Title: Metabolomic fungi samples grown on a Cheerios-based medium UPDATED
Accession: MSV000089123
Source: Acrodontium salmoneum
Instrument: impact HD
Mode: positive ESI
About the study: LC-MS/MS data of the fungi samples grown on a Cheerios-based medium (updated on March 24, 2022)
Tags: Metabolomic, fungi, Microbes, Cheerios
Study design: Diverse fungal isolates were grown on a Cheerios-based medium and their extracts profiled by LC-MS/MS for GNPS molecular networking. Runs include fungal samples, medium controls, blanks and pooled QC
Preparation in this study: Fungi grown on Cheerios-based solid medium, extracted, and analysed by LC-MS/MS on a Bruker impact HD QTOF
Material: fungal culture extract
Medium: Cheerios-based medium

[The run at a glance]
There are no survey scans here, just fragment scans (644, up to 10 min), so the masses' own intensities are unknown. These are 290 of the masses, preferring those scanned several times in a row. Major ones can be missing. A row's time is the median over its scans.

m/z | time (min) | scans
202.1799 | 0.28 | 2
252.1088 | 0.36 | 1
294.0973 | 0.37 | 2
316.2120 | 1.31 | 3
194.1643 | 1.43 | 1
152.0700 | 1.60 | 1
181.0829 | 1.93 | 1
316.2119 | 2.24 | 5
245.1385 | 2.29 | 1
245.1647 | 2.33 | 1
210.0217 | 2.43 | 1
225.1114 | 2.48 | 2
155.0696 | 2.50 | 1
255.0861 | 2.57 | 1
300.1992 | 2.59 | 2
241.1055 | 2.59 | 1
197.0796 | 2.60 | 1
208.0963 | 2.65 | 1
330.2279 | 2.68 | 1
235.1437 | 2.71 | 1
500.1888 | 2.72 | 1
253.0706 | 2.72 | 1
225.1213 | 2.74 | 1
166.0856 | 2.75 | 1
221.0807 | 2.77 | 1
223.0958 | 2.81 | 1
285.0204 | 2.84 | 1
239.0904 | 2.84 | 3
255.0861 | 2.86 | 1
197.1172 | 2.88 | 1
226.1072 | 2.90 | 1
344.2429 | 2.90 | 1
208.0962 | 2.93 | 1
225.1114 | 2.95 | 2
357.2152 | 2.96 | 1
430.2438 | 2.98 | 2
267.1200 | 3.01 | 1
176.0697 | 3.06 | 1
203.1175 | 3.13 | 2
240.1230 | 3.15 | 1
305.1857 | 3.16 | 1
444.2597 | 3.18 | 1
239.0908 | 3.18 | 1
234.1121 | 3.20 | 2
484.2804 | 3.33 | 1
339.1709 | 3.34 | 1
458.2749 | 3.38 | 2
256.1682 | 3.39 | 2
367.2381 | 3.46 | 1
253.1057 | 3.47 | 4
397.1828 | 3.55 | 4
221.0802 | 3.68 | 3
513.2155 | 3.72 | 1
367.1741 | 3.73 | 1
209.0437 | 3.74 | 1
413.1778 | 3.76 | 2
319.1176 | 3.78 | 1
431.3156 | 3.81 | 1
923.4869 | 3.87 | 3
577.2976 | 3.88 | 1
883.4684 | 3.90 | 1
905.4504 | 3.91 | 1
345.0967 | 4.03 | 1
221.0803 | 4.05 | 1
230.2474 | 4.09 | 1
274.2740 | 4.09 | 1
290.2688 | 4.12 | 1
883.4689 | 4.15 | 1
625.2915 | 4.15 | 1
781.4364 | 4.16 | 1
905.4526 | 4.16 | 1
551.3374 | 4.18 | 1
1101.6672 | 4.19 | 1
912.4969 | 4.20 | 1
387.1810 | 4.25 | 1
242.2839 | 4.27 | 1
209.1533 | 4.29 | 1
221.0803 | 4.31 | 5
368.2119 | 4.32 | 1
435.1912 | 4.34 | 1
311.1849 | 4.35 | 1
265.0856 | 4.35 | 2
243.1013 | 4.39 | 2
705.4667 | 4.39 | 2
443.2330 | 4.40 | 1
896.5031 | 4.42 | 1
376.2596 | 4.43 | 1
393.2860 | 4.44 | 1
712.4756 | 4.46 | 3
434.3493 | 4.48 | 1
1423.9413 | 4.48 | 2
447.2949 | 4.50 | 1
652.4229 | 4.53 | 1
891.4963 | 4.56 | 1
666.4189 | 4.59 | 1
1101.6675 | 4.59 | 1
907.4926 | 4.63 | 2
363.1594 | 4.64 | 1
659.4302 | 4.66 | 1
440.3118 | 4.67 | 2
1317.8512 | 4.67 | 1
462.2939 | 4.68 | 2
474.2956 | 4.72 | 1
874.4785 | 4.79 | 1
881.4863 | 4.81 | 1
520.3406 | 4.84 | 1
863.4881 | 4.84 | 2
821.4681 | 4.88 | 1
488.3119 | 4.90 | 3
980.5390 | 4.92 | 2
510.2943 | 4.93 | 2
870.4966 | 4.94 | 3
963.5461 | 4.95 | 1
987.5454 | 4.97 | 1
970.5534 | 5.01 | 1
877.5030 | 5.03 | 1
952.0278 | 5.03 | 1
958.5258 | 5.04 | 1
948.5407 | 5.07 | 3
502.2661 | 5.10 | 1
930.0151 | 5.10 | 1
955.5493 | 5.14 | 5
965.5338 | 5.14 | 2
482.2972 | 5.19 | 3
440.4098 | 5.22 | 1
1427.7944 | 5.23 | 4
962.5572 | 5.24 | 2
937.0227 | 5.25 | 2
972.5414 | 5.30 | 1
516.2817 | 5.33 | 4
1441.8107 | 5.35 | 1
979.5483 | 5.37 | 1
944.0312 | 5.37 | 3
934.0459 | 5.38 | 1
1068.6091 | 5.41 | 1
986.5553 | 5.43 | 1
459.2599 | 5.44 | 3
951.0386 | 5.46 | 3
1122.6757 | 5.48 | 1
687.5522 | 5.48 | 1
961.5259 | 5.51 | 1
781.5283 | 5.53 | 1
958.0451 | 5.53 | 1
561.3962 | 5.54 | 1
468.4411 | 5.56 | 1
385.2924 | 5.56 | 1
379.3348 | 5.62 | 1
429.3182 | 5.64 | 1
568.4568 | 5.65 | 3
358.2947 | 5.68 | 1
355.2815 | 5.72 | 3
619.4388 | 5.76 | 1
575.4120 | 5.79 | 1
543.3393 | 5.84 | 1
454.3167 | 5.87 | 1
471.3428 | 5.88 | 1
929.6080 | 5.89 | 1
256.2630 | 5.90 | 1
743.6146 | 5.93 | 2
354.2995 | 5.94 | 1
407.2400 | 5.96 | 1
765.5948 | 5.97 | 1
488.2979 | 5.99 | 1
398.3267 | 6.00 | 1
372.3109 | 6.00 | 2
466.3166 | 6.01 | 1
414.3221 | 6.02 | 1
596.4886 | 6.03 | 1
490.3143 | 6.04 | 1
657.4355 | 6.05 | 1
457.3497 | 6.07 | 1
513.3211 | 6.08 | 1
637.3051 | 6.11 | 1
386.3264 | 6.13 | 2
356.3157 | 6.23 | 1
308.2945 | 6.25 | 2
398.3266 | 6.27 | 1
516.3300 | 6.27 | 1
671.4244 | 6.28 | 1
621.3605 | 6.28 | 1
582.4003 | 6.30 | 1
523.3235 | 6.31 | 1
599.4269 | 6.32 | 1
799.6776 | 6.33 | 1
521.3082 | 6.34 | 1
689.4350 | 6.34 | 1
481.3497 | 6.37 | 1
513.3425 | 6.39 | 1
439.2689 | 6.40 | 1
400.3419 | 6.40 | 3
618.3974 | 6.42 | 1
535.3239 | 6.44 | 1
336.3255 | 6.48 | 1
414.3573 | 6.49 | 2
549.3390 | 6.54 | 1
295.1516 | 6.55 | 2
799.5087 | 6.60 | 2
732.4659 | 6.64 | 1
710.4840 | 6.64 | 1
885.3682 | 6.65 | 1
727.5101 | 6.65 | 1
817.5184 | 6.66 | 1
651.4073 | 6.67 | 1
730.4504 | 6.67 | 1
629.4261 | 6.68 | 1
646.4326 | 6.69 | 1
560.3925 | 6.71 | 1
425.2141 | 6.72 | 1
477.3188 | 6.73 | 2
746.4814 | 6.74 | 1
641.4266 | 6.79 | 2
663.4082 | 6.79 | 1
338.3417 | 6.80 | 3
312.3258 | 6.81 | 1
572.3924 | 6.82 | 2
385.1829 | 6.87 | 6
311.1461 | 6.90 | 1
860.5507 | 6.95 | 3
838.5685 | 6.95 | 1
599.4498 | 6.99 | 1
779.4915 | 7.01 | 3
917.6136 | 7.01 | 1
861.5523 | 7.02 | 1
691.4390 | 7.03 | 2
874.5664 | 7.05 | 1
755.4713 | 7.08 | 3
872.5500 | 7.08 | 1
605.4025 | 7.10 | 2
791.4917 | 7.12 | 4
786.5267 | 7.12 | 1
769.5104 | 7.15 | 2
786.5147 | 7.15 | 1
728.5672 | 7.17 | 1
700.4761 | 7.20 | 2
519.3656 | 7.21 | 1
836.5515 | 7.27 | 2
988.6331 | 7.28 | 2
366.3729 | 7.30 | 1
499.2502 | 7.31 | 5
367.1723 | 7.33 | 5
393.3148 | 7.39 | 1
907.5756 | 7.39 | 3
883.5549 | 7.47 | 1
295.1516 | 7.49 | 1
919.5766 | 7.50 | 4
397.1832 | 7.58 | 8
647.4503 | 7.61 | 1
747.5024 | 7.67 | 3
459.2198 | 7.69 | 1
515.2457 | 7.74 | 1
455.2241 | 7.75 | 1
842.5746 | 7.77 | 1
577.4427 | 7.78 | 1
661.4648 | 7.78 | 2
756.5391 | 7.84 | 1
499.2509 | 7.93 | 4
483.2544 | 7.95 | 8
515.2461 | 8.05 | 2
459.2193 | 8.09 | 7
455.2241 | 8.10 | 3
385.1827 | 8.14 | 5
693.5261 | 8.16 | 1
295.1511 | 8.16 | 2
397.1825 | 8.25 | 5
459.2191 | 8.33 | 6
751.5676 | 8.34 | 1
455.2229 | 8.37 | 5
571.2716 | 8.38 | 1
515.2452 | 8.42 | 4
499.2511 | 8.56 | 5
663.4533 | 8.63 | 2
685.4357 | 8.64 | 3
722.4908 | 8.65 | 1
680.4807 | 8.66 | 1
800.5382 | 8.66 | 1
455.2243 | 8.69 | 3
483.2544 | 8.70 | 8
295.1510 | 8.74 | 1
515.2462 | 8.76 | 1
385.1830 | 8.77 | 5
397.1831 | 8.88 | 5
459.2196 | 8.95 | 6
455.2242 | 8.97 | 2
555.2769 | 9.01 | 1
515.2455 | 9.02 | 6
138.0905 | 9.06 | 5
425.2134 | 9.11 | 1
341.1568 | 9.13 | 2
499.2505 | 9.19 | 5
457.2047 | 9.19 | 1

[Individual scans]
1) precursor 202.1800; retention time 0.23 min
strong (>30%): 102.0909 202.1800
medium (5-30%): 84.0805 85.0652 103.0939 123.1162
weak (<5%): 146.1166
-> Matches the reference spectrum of 4-Hydroxy-1-(2-hydroxyethyl)-2,2,6,6-tetramethylpiperidine. Formula C11H23NO2, ion [M+H]+, structure CC1(C)CC(O)CC(C)(C)N1CCO.
Peaks:
  202.1800: C11H24NO2+ (precursor)
  146.1166: C7H16NO2+
  123.1162: C9H15+
  102.0909: C5H12NO+
  85.0652: C5H9O+
  84.0805: C5H10N+ tetrahydropyridinium (piperidine type)

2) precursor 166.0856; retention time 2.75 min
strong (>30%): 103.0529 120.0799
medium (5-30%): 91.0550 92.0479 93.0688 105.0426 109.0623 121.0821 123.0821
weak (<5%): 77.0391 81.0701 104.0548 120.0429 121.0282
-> Likely Phenylalanine, NC(Cc1ccccc1)C(=O)O (C9H11NO2, [M+H]+). Likely class: Carboxylic acids and derivatives. A better scan would help confirm this.
Ranked candidates for C9H11NO2 [M+H]+:
  Phenylalanine, NC(Cc1ccccc1)C(=O)O, p=83%
  other, p=17%
Peaks:
  121.0282: C7H5O2+
  120.0799: C8H10N+ phenylalanine immonium
  120.0429: C7H6NO+
  103.0529: C8H7+
  93.0688: C7H9+ from *Cc1ccccc1
  77.0391: C6H5+ phenyl

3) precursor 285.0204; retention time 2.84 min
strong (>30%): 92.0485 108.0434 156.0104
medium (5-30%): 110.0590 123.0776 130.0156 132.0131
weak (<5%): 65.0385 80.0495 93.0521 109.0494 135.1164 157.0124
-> Sulfachloropyridazine, C10H9ClN4O2S, [M+H]+, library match (level 2). SMILES Nc1ccc(S(=O)(=O)Nc2ccc(Cl)nn2)cc1. Belongs to Benzenoids / Benzene and substituted derivatives.
Peaks:
  156.0104: C6H6NO2S+ from *S(=O)(=O)c1ccc(N)cc1
  130.0156: C4H5ClN3+ from *Nc1ccc(Cl)nn1
  110.0590: C6H8NO+
  108.0434: C6H6NO+
  92.0485: C6H6N+ from *c1ccc(N)cc1
  80.0495: C5H6N+
  65.0385: C5H5+

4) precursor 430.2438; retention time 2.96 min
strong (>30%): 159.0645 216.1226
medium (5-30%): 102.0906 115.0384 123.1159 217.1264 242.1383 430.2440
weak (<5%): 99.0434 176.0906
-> Likely COC(=O)CCC(=O)OCCN1C(C)(C)CC(OC(=O)CCC(=O)OC)CC1(C)C (C21H35NO8, [M+H]+). Likely class: Carboxylic acids and derivatives.
Ranked candidates for C21H35NO8 [M+H]+:
  COC(=O)CCC(=O)OCCN1C(C)(C)CC(OC(=O)CCC(=O)OC)CC1(C)C, p=78%
  other, p=22%
Peaks:
  430.2440: C21H36NO8+ (precursor)
  242.1383: C12H20NO4+
  216.1226: C10H18NO4+
  159.0645: C7H11O4+ from *CCOC(=O)CCC(=O)OC
  123.1159: C9H15+
  115.0384: C5H7O3+ from *C(=O)CCC(=O)OC
  102.0906: C5H12NO+
  99.0434: C5H7O2+

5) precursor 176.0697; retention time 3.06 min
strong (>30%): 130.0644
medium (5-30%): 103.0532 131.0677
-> Likely Indole-3-acetic acid, O=C(O)Cc1c[nH]c2ccccc12 (C10H9NO2, [M+H]+). Likely class: Indoles and derivatives.
Ranked candidates for C10H9NO2 [M+H]+:
  Indole-3-acetic acid, O=C(O)Cc1c[nH]c2ccccc12, p=71%
  other, p=29%
Peaks:
  130.0644: C9H8N+ indolylmethyl (quinolinium)
  103.0532: C8H7+

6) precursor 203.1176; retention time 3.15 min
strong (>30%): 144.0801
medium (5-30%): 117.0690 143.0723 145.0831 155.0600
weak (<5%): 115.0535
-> Putatively N-Acetyltryptamine (C12H14N2O, [M+H]+): CC(=O)NCCc1c[nH]c2ccccc12. (Organoheterocyclic compounds > Indoles and derivatives).
Peaks:
  155.0600: C10H7N2+
  144.0801: C10H10N+ from *CCc1c[nH]c2ccccc12
  143.0723: C10H9N+•
  117.0690: C9H9+
  115.0535: C9H7+

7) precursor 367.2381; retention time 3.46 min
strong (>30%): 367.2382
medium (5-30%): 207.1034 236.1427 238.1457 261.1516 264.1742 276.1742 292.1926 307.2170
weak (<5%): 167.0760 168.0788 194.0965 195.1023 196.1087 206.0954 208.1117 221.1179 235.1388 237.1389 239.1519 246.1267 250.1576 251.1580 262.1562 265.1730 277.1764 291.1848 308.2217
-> [M+H]+, C23H30N2O2, C=CC(C)(C)c1[nH]c2cccc3c2c1CC1C3C(OC(C)=O)C(C)CN1C, Fumigaclavine C [level 2]. Belongs to Ergoline and derivatives.
Peaks:
  367.2382: C23H31N2O2+ (precursor)
  292.1926: C20H24N2+•
  291.1848: C20H23N2+
  276.1742: C20H22N+
  264.1742: C19H22N+
  250.1576: C18H20N+
  238.1457: C16H18N2+•
  236.1427: C17H18N+
  208.1117: C15H14N+
  207.1034: C15H13N+•
  206.0954: C15H12N+
  195.1023: C14H13N+•

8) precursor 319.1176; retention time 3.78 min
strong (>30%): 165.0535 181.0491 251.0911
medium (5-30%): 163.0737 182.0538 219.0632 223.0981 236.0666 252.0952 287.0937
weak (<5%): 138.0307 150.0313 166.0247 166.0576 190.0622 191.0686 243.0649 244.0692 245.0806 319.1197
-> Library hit: Dechlorogriseofulvin; C17H18O6; [M+H]+; C1=C(OC)C2(Oc3cc(OC)cc(OC)c3C2=O)C(C)CC1=O. Class: Benzofurans.
Peaks:
  319.1197: C17H19O6+ (precursor)
  251.0911: C13H15O5+
  245.0806: C14H13O4+
  243.0649: C14H11O4+
  219.0632: C12H11O4+
  191.0686: C11H11O3+
  181.0491: C9H9O4+
  165.0535: C9H9O3+
  163.0737: C10H11O2+

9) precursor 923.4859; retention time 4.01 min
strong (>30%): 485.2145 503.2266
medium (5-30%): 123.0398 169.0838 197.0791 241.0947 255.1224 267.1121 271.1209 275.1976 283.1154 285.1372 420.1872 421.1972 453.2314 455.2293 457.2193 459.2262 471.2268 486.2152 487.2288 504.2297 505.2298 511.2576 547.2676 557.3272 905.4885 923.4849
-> Likely CC(O)CCCC=CC=CC(=O)CCCCCCCC(=O)NC(CCC(N)=O)C(=O)NC1C(O)=NCCC(O)=NC(Cc2c[nH]c3ccccc23)C(O)=NC(CO)C(O)=NCC(=O)OC1C (C46H66N8O12, [M+H]+). Likely class: Peptidomimetics.
Ranked candidates for C46H66N8O12 [M+H]+:
  CC(O)CCCC=CC=CC(=O)CCCCCCCC(=O)NC(CCC(N)=O)C(=O)NC1C(O)=NCCC(O)=NC(Cc2c[nH]c3ccccc23)C(O)=NC(CO)C(O)=NCC(=O)OC1C, p=73%
  other, p=27%
Peaks:
  923.4849: C46H67N8O12+ (precursor)
  285.1372: C20H17N2+
  283.1154: C14H19O6+
  271.1209: C19H15N2+
  267.1121: C16H15N2O2+
  197.0791: C10H13O4+

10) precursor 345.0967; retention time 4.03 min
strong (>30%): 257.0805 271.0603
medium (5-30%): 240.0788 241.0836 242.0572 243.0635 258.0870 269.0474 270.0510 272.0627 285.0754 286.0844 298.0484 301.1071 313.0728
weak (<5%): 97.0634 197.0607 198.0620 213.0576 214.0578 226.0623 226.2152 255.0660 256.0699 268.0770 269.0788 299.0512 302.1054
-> Putatively Trypacidin (C18H16O7, [M+H]+): COC(=O)C1=CC(=O)C=C(OC)C12Oc1cc(C)cc(OC)c1C2=O.
Peaks:
  285.0754: C16H13O5+ from *C1=CC(=O)C=C(OC)C12Oc1cc(C)cc(OC)c1C2=O
  269.0788: C16H13O4+
  257.0805: C15H13O4+
  243.0635: C14H11O4+
  241.0836: C15H13O3+

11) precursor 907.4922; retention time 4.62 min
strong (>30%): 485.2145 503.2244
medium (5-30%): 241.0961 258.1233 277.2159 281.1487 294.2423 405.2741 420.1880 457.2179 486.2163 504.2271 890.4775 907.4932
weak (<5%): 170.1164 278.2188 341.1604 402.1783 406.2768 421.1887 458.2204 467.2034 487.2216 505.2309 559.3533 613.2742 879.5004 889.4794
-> [M+H]+ of C46H66N8O11; probably Aselacin C, CCCCCC=CC=CC(=O)CCCCCCCC(=O)NC(CCC(N)=O)C(=O)NC1C(=O)NCCC(=O)NC(Cc2c[nH]c3ccccc23)C(=O)NC(CO)C(=O)NCC(=O)OC1C or a near isomer. Likely class: Peptidomimetics.
Peaks:
  907.4932: C46H67N8O11+ (precursor)
  889.4794: C46H65N8O10+
  294.2423: C18H32NO2+
  277.2159: C18H29O2+
  241.0961: C14H13N2O2+

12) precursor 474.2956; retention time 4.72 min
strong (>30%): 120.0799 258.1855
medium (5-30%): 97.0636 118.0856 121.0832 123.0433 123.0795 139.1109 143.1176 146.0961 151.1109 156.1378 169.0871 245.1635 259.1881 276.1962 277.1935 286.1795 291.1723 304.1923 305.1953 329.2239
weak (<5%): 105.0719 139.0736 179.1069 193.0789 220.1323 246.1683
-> Tentatively Beauveriolide VII, CCCCC(C)C1CC(=O)NC(Cc2ccccc2)C(=O)NC(C)C(=O)NC(C(C)C)C(=O)O1 or a related isomer (C26H39N3O5, [M+H]+).
Peaks:
  329.2239: C25H29+
  286.1795: C18H24NO2+
  277.1935: C21H25+
  245.1635: C15H21N2O+
  220.1323: C13H18NO2+
  156.1378: C9H18NO+
  151.1109: C10H15O+
  146.0961: C10H12N+
  143.1176: C7H15N2O+
  139.1109: C9H15O+
  120.0799: C8H10N+
  118.0856: C5H12NO2+
  97.0636: C6H9O+

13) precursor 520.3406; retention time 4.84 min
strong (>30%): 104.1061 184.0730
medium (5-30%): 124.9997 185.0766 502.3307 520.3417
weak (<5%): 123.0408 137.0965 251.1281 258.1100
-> lysophosphatidylcholine; LPC 18:2; C26H50NO7P; [M+H]+.
Peaks:
  520.3417: C26H51NO7P+ (precursor)
  184.0730: C5H15NO4P+
  124.9997: C2H6O4P+
  104.1061: C5H14NO+

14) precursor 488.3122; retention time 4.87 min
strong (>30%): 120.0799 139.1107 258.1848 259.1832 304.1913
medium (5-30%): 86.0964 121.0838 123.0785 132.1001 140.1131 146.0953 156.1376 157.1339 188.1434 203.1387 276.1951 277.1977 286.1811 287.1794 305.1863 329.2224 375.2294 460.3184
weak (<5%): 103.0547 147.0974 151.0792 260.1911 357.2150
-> Tentatively Beauveriolide III, CCCCC(C)C1CC(O)=NC(Cc2ccccc2)C(O)=NC(C)C(O)=NC(C(C)CC)C(=O)O1 or a related isomer (C27H41N3O5, [M+H]+).
Ranked candidates for C27H41N3O5 [M+H]+:
  Beauveriolide III, CCCCC(C)C1CC(O)=NC(Cc2ccccc2)C(O)=NC(C)C(O)=NC(C(C)CC)C(=O)O1, p=23%
  Beauverolide I, CCCCC(C)C1CC(=O)NC(Cc2ccccc2)C(=O)NC(C)C(=O)NC(CC(C)C)C(=O)O1, p=13%
  other, p=64%
Peaks:
  375.2294: C26H31O2+
  276.1951: C17H26NO2+
  258.1848: C17H24NO+
  203.1387: C9H19N2O3+
  156.1376: C9H18NO+
  146.0953: C10H12N+
  139.1107: C9H15O+
  120.0799: C8H10N+
  86.0964: C5H12N+

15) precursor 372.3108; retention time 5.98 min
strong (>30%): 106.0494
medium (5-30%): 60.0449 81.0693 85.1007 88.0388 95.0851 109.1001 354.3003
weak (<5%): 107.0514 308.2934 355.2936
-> Neutral formula C21H41NO4 ([M+H]+); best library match Ser-C18:0, SMILES CCCCCCCCCCCCCCCCCC(=O)NC(CO)C(=O)O. Chain, branch and double-bond positions are not determined.
Peaks:
  308.2934: C20H38NO+
  109.1001: C8H13+
  106.0494: C3H8NO3+
  95.0851: C7H11+
  88.0388: C3H6NO2+
  85.1007: C6H13+
  81.0693: C6H9+

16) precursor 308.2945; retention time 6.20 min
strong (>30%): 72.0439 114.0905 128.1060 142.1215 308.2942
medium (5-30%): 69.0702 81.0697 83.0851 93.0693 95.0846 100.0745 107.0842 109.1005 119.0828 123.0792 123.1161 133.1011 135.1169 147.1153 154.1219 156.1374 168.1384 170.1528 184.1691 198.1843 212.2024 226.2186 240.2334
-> Tentatively the lipid FA 18:2 amide of dimethylamine (C20H37NO, [M+H]+).
Peaks:
  308.2942: C20H38NO+ (precursor)
  198.1843: C12H24NO+
  184.1691: C11H22NO+
  170.1528: C10H20NO+
  168.1384: C10H18NO+
  156.1374: C9H18NO+
  154.1219: C9H16NO+
  147.1153: C11H15+
  142.1215: C8H16NO+
  135.1169: C10H15+
  133.1011: C10H13+
  128.1060: C7H14NO+
  123.1161: C9H15+
  114.0905: C6H12NO+
  109.1005: C8H13+
  107.0842: C8H11+
  100.0745: C5H10NO+
  95.0846: C7H11+
  93.0693: C7H9+
  83.0851: C6H11+
  81.0697: C6H9+
  72.0439: C3H6NO+
  69.0702: C5H9+

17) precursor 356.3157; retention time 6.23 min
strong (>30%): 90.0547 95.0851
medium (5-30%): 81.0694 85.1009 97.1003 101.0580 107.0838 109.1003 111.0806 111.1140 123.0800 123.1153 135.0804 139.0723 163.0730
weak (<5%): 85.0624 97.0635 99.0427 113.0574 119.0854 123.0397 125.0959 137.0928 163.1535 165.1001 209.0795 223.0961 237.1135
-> C21H41NO3, [M+H]+: CCCCCCCCCCCCCCCCCC(=O)NC(C)C(=O)O or an isomer (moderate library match). The spectrum does not place double bonds or branches.
Peaks:
  123.1153: C9H15+
  109.1003: C8H13+
  97.1003: C7H13+
  95.0851: C7H11+
  90.0547: C3H8NO2+
  85.1009: C6H13+
  81.0694: C6H9+

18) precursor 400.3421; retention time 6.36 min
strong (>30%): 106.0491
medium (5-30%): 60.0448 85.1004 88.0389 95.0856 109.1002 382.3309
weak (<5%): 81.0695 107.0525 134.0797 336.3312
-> [M+H]+ of C23H45NO4; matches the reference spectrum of CCCCCCCCCCCCCCCCCCCC(=O)NC(CO)C(=O)O. Chain isomers are possible.
Peaks:
  382.3309: C23H44NO3+
  109.1002: C8H13+
  106.0491: C3H8NO3+
  95.0856: C7H11+
  88.0389: C3H6NO2+
  85.1004: C6H13+
  81.0695: C6H9+

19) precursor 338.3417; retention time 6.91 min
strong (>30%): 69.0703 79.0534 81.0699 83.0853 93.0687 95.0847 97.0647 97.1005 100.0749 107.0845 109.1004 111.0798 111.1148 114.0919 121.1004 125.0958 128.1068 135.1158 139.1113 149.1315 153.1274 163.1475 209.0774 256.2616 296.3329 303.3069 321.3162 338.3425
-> C22H43NO, [M+H]+: FA 22:1 amide or an isomer (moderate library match). Class: fatty acid amide.
Peaks:
  338.3425: C22H44NO+ (precursor)
  163.1475: C12H19+
  153.1274: C10H17O+
  149.1315: C11H17+
  139.1113: C9H15O+
  135.1158: C10H15+
  128.1068: C7H14NO+
  125.0958: C8H13O+
  121.1004: C9H13+
  111.0798: C7H11O+
  109.1004: C8H13+
  107.0845: C8H11+
  100.0749: C5H10NO+
  97.1005: C7H13+
  97.0647: C6H9O+
  95.0847: C7H11+
  93.0687: C7H9+
  83.0853: C6H11+
  81.0699: C6H9+
  69.0703: C5H9+

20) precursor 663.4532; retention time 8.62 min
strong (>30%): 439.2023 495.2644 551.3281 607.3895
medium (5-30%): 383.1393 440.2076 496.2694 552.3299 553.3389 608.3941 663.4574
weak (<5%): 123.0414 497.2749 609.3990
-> Level 2: Tris(2,4-di-tert-butylphenyl)phosphate | C42H63O4P | [M+H]+ | CC(C)(C)c1ccc(OP(=O)(Oc2ccc(C(C)(C)C)cc2C(C)(C)C)Oc2ccc(C(C)(C)C)cc2C(C)(C)C)c(C(C)(C)C)c1.
Peaks:
  663.4574: C42H64O4P+ (precursor)
  607.3895: C38H56O4P+
  553.3389: C34H50O4P+
  495.2644: C30H40O4P+
  439.2023: C26H32O4P+
  383.1393: C22H24O4P+

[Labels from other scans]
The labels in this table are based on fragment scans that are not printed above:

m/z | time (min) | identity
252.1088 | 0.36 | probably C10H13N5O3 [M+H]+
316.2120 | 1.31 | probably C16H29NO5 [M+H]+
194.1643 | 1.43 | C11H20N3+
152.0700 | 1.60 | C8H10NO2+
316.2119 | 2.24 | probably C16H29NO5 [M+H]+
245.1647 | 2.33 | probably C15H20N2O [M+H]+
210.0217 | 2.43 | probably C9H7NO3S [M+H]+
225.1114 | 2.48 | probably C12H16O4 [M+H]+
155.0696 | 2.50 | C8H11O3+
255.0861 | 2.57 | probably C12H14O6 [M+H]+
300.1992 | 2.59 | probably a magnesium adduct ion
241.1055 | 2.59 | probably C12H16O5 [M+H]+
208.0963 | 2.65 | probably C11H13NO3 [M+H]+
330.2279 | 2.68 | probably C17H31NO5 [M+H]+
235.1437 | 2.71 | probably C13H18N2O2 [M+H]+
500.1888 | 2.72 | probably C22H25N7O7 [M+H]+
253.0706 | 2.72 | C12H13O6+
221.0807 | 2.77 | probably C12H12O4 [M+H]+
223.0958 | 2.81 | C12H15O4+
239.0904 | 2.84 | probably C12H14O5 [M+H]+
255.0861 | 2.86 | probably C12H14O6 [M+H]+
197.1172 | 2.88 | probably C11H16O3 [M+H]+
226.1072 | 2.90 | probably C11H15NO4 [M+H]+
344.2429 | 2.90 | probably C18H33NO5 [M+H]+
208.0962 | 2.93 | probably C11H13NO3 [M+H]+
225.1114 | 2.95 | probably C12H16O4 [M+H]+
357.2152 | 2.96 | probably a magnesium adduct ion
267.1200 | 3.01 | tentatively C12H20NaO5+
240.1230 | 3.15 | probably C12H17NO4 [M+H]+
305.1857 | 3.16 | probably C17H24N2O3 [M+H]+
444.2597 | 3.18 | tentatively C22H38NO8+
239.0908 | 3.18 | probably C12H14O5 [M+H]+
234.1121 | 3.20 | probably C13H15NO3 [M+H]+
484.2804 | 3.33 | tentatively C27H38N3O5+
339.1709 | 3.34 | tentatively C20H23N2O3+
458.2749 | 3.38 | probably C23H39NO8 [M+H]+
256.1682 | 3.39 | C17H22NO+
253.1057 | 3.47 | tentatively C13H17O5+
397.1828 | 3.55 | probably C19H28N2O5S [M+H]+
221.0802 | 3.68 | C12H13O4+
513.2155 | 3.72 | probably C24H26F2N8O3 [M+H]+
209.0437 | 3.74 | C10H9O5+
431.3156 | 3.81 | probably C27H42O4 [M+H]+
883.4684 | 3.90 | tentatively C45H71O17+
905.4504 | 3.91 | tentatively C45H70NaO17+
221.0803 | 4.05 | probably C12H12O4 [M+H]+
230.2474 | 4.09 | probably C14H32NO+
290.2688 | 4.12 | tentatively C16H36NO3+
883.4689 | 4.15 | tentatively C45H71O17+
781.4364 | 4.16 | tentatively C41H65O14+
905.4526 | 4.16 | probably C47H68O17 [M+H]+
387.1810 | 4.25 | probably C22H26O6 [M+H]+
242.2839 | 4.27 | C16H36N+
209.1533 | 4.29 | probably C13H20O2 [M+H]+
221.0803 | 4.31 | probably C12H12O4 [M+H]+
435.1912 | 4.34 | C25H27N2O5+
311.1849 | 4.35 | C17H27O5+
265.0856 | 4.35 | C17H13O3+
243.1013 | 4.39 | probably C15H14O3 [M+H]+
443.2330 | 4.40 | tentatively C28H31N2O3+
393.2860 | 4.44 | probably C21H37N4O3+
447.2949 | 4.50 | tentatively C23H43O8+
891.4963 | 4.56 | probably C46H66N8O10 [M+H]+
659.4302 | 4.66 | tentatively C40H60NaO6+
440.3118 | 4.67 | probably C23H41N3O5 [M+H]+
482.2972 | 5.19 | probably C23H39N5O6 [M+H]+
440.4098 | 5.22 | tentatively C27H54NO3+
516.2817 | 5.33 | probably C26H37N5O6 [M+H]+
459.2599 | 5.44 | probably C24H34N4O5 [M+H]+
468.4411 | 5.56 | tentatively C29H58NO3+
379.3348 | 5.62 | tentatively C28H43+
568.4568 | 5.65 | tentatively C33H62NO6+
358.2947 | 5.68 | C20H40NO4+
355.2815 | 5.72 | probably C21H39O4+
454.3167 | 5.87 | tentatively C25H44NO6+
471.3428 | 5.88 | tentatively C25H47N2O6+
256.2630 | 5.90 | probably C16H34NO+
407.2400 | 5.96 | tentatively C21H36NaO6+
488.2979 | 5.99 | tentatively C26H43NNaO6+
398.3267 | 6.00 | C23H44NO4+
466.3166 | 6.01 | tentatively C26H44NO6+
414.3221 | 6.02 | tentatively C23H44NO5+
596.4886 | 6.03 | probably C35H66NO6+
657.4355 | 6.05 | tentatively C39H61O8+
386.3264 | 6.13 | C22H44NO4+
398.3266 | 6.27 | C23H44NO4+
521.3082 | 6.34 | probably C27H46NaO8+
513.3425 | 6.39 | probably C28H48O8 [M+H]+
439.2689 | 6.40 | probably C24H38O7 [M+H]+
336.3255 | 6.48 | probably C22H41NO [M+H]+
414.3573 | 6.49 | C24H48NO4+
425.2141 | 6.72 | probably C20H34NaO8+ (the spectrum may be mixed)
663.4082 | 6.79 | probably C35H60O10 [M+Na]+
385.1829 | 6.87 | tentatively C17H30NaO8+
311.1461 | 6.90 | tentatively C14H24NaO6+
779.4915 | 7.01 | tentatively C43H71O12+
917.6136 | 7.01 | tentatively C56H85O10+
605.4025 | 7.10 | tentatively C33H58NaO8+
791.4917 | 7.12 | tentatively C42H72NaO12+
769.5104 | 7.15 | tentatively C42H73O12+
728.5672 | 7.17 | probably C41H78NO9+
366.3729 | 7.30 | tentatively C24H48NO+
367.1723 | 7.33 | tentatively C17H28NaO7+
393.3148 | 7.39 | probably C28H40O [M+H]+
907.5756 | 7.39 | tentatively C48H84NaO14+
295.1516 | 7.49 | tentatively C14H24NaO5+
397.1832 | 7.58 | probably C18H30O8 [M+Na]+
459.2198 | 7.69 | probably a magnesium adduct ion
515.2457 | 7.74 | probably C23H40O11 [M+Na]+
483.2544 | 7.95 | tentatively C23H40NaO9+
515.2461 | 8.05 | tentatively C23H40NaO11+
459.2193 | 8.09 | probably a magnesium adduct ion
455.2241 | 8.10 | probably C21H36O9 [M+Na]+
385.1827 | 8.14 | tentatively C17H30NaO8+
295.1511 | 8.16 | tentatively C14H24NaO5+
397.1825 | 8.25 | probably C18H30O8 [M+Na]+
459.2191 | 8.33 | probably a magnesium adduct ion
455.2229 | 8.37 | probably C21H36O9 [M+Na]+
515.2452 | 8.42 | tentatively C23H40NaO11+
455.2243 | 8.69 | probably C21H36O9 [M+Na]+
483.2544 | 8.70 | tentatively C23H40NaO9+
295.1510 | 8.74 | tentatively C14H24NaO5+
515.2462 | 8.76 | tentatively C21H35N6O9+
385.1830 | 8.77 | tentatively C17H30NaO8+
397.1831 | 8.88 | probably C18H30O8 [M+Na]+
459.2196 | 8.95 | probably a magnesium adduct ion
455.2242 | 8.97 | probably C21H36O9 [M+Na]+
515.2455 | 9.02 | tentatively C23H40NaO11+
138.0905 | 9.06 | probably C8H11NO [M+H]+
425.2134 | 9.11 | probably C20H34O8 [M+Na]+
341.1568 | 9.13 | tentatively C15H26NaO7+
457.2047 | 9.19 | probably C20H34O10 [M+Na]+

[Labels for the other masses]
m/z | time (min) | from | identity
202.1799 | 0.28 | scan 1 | putatively 4-Hydroxy-1-(2-hydroxyethyl)-2,2,6,6-tetramethylpiperidine, C11H23NO2 [M+H]+, usually a lab contaminant
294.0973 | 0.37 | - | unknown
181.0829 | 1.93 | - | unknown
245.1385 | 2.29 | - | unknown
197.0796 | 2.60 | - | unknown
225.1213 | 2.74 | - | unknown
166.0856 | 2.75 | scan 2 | likely Phenylalanine, C9H11NO2 [M+H]+
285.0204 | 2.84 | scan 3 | putatively Sulfachloropyridazine, C10H9ClN4O2S [M+H]+, often an added standard
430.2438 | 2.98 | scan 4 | likely COC(=O)CCC(=O)OCCN1C(C)(C)CC(OC(=O)CCC(=O)OC)CC1(C)C, C21H35NO8 [M+H]+, usually a lab contaminant
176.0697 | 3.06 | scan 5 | likely Indole-3-acetic acid, C10H9NO2 [M+H]+
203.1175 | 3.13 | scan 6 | putatively N-Acetyltryptamine, C12H14N2O [M+H]+
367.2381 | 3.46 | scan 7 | putatively Fumigaclavine C, C23H30N2O2 [M+H]+
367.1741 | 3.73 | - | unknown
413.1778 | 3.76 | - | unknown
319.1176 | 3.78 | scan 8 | putatively Dechlorogriseofulvin, C17H18O6 [M+H]+
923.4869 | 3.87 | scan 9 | likely CC(O)CCCC=CC=CC(=O)CCCCCCCC(=O)NC(CCC(N)=O)C(=O)NC1C(O)=NCCC(O)=NC(Cc2c[nH]c3ccccc23)C(O)=NC(CO)C(O)=NCC(=O)OC1C, C46H66N8O12 [M+H]+
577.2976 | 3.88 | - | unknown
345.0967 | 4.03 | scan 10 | putatively Trypacidin, C18H16O7 [M+H]+
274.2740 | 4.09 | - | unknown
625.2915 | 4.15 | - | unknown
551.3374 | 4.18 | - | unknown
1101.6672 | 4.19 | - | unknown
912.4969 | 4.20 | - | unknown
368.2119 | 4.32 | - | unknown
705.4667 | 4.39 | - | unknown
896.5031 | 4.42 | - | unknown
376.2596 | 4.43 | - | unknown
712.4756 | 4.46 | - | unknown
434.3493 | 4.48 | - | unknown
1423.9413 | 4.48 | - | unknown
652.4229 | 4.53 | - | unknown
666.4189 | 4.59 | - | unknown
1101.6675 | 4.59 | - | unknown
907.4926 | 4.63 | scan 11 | likely Aselacin C or an isomer, C46H66N8O11 [M+H]+
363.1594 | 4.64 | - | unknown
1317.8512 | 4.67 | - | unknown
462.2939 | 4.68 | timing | probably [M+Na]+ of the molecule that gives 440.3118 (C23H41N3O5)
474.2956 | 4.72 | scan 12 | tentatively Beauveriolide VII or an isomer, C26H39N3O5 [M+H]+
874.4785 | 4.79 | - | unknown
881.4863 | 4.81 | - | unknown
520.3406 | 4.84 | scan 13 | LPC 18:2, C26H50NO7P [M+H]+
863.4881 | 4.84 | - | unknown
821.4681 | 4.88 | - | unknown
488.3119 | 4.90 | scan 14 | tentatively Beauveriolide III or an isomer, C27H41N3O5 [M+H]+
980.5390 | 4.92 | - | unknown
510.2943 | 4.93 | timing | probably [M+Na]+ of the molecule that gives 488.3119 (tentatively Beauveriolide III or an isomer)
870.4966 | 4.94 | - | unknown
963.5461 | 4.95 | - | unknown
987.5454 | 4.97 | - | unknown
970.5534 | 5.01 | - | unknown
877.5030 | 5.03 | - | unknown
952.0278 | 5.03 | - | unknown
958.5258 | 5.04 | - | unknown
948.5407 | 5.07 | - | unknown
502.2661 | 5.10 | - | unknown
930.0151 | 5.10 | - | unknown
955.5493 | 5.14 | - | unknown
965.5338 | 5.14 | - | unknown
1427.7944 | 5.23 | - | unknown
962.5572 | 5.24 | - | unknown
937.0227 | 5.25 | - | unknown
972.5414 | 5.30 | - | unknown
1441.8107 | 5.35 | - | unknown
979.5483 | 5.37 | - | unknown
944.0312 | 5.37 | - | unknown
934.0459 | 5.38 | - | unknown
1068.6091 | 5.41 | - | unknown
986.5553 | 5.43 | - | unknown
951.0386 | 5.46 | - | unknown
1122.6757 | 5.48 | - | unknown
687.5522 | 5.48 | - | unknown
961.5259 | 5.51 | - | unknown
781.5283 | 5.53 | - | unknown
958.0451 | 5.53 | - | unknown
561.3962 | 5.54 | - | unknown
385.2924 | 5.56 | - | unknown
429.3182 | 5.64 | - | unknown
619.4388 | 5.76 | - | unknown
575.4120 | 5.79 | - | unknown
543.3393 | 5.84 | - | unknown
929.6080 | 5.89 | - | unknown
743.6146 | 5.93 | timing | probably [2M+H]+ of the molecule that gives 372.3109 (putatively Ser-C18:0 or an isomer)
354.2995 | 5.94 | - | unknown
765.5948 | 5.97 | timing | probably [2M+Na]+ of the molecule that gives 372.3109 (putatively Ser-C18:0 or an isomer)
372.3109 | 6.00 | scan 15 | putatively Ser-C18:0 or an isomer, C21H41NO4 [M+H]+
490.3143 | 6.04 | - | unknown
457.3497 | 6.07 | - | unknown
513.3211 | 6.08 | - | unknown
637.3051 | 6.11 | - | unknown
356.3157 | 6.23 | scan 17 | tentatively CCCCCCCCCCCCCCCCCC(=O)NC(C)C(=O)O or an isomer, C21H41NO3 [M+H]+
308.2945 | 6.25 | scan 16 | tentatively FA 18:2 amide of dimethylamine, C20H37NO [M+H]+
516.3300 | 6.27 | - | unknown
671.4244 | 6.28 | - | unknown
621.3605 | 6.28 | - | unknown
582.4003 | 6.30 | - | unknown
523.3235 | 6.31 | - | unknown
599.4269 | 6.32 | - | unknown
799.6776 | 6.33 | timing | probably [2M+H]+ of the molecule that gives 400.3419 (putatively CCCCCCCCCCCCCCCCCCCC(=O)NC(CO)C(=O)O or an isomer)
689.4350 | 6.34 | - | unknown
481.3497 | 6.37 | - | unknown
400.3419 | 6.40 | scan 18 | putatively CCCCCCCCCCCCCCCCCCCC(=O)NC(CO)C(=O)O or an isomer, C23H45NO4 [M+H]+
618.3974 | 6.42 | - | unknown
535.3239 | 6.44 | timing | probably [M+Na]+ of the molecule that gives 513.3425 (C28H48O8)
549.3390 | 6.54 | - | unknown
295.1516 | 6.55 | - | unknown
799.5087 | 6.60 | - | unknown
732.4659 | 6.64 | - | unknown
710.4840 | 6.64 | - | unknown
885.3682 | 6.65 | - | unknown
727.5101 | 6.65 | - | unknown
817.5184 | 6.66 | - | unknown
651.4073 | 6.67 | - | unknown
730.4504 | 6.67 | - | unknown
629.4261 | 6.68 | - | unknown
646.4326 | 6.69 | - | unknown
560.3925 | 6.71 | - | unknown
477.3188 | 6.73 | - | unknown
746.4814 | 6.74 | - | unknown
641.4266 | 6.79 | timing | probably [M+H]+ of the molecule that gives 663.4082 (C35H60O10)
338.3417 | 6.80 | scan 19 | tentatively FA 22:1 amide or an isomer, C22H43NO [M+H]+, usually a lab contaminant
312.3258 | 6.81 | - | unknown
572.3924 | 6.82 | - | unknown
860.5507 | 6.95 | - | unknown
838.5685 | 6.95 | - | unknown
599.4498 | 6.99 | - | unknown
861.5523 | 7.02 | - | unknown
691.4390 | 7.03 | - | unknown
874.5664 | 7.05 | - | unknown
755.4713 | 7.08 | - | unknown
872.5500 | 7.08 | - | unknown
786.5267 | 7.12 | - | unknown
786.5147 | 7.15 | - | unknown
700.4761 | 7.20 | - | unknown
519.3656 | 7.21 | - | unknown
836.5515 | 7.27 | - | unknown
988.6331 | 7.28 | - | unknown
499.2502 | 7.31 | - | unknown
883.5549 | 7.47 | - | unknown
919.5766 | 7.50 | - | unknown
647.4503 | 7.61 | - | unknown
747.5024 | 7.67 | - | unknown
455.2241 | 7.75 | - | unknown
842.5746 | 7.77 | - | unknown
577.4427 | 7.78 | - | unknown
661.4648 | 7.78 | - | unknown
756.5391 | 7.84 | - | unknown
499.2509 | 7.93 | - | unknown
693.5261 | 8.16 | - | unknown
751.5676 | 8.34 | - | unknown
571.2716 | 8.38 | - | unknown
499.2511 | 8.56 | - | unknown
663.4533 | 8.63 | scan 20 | putatively Tris(2,4-di-tert-butylphenyl)phosphate, C42H63O4P [M+H]+, usually a lab contaminant
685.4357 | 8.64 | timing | probably [M+Na]+ of the molecule that gives 663.4533 (putatively Tris(2,4-di-tert-butylphenyl)phosphate), usually a lab contaminant
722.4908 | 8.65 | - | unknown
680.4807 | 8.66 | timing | probably [M+NH4]+ of the molecule that gives 663.4533 (putatively Tris(2,4-di-tert-butylphenyl)phosphate), usually a lab contaminant
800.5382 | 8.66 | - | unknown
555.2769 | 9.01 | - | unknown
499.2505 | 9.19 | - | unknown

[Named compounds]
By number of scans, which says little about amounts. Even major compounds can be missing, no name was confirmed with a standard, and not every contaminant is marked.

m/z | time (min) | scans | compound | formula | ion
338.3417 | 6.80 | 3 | tentatively FA 22:1 amide or an isomer, usually a lab contaminant | C22H43NO | [M+H]+
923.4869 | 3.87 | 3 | likely CC(O)CCCC=CC=CC(=O)CCCCCCCC(=O)NC(CCC(N)=O)C(=O)NC1C(O)=NCCC(O)=NC(Cc2c[nH]c3ccccc23)C(O)=NC(CO)C(O)=NCC(=O)OC1C | C46H66N8O12 | [M+H]+
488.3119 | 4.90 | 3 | tentatively Beauveriolide III or an isomer | C27H41N3O5 | [M+H]+
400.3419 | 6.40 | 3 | putatively CCCCCCCCCCCCCCCCCCCC(=O)NC(CO)C(=O)O or an isomer | C23H45NO4 | [M+H]+
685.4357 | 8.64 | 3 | putatively Tris(2,4-di-tert-butylphenyl)phosphate, usually a lab contaminant | C42H63O4P | probably [M+Na]+
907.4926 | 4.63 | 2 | likely Aselacin C or an isomer | C46H66N8O11 | [M+H]+
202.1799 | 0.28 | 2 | putatively 4-Hydroxy-1-(2-hydroxyethyl)-2,2,6,6-tetramethylpiperidine, usually a lab contaminant | C11H23NO2 | [M+H]+
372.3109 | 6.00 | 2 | putatively Ser-C18:0 or an isomer | C21H41NO4 | [M+H]+
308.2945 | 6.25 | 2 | tentatively FA 18:2 amide of dimethylamine | C20H37NO | [M+H]+
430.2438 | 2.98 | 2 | likely COC(=O)CCC(=O)OCCN1C(C)(C)CC(OC(=O)CCC(=O)OC)CC1(C)C, usually a lab contaminant | C21H35NO8 | [M+H]+
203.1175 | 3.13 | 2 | putatively N-Acetyltryptamine | C12H14N2O | [M+H]+
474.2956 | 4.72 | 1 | tentatively Beauveriolide VII or an isomer | C26H39N3O5 | [M+H]+
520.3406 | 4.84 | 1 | LPC 18:2 | C26H50NO7P | [M+H]+
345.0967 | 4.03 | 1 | putatively Trypacidin | C18H16O7 | [M+H]+
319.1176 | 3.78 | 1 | putatively Dechlorogriseofulvin | C17H18O6 | [M+H]+
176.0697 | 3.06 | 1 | likely Indole-3-acetic acid | C10H9NO2 | [M+H]+
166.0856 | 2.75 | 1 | likely Phenylalanine | C9H11NO2 | [M+H]+
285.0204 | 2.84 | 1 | putatively Sulfachloropyridazine, often an added standard | C10H9ClN4O2S | [M+H]+
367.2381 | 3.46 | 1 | putatively Fumigaclavine C | C23H30N2O2 | [M+H]+
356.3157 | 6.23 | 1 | tentatively CCCCCCCCCCCCCCCCCC(=O)NC(C)C(=O)O or an isomer | C21H41NO3 | [M+H]+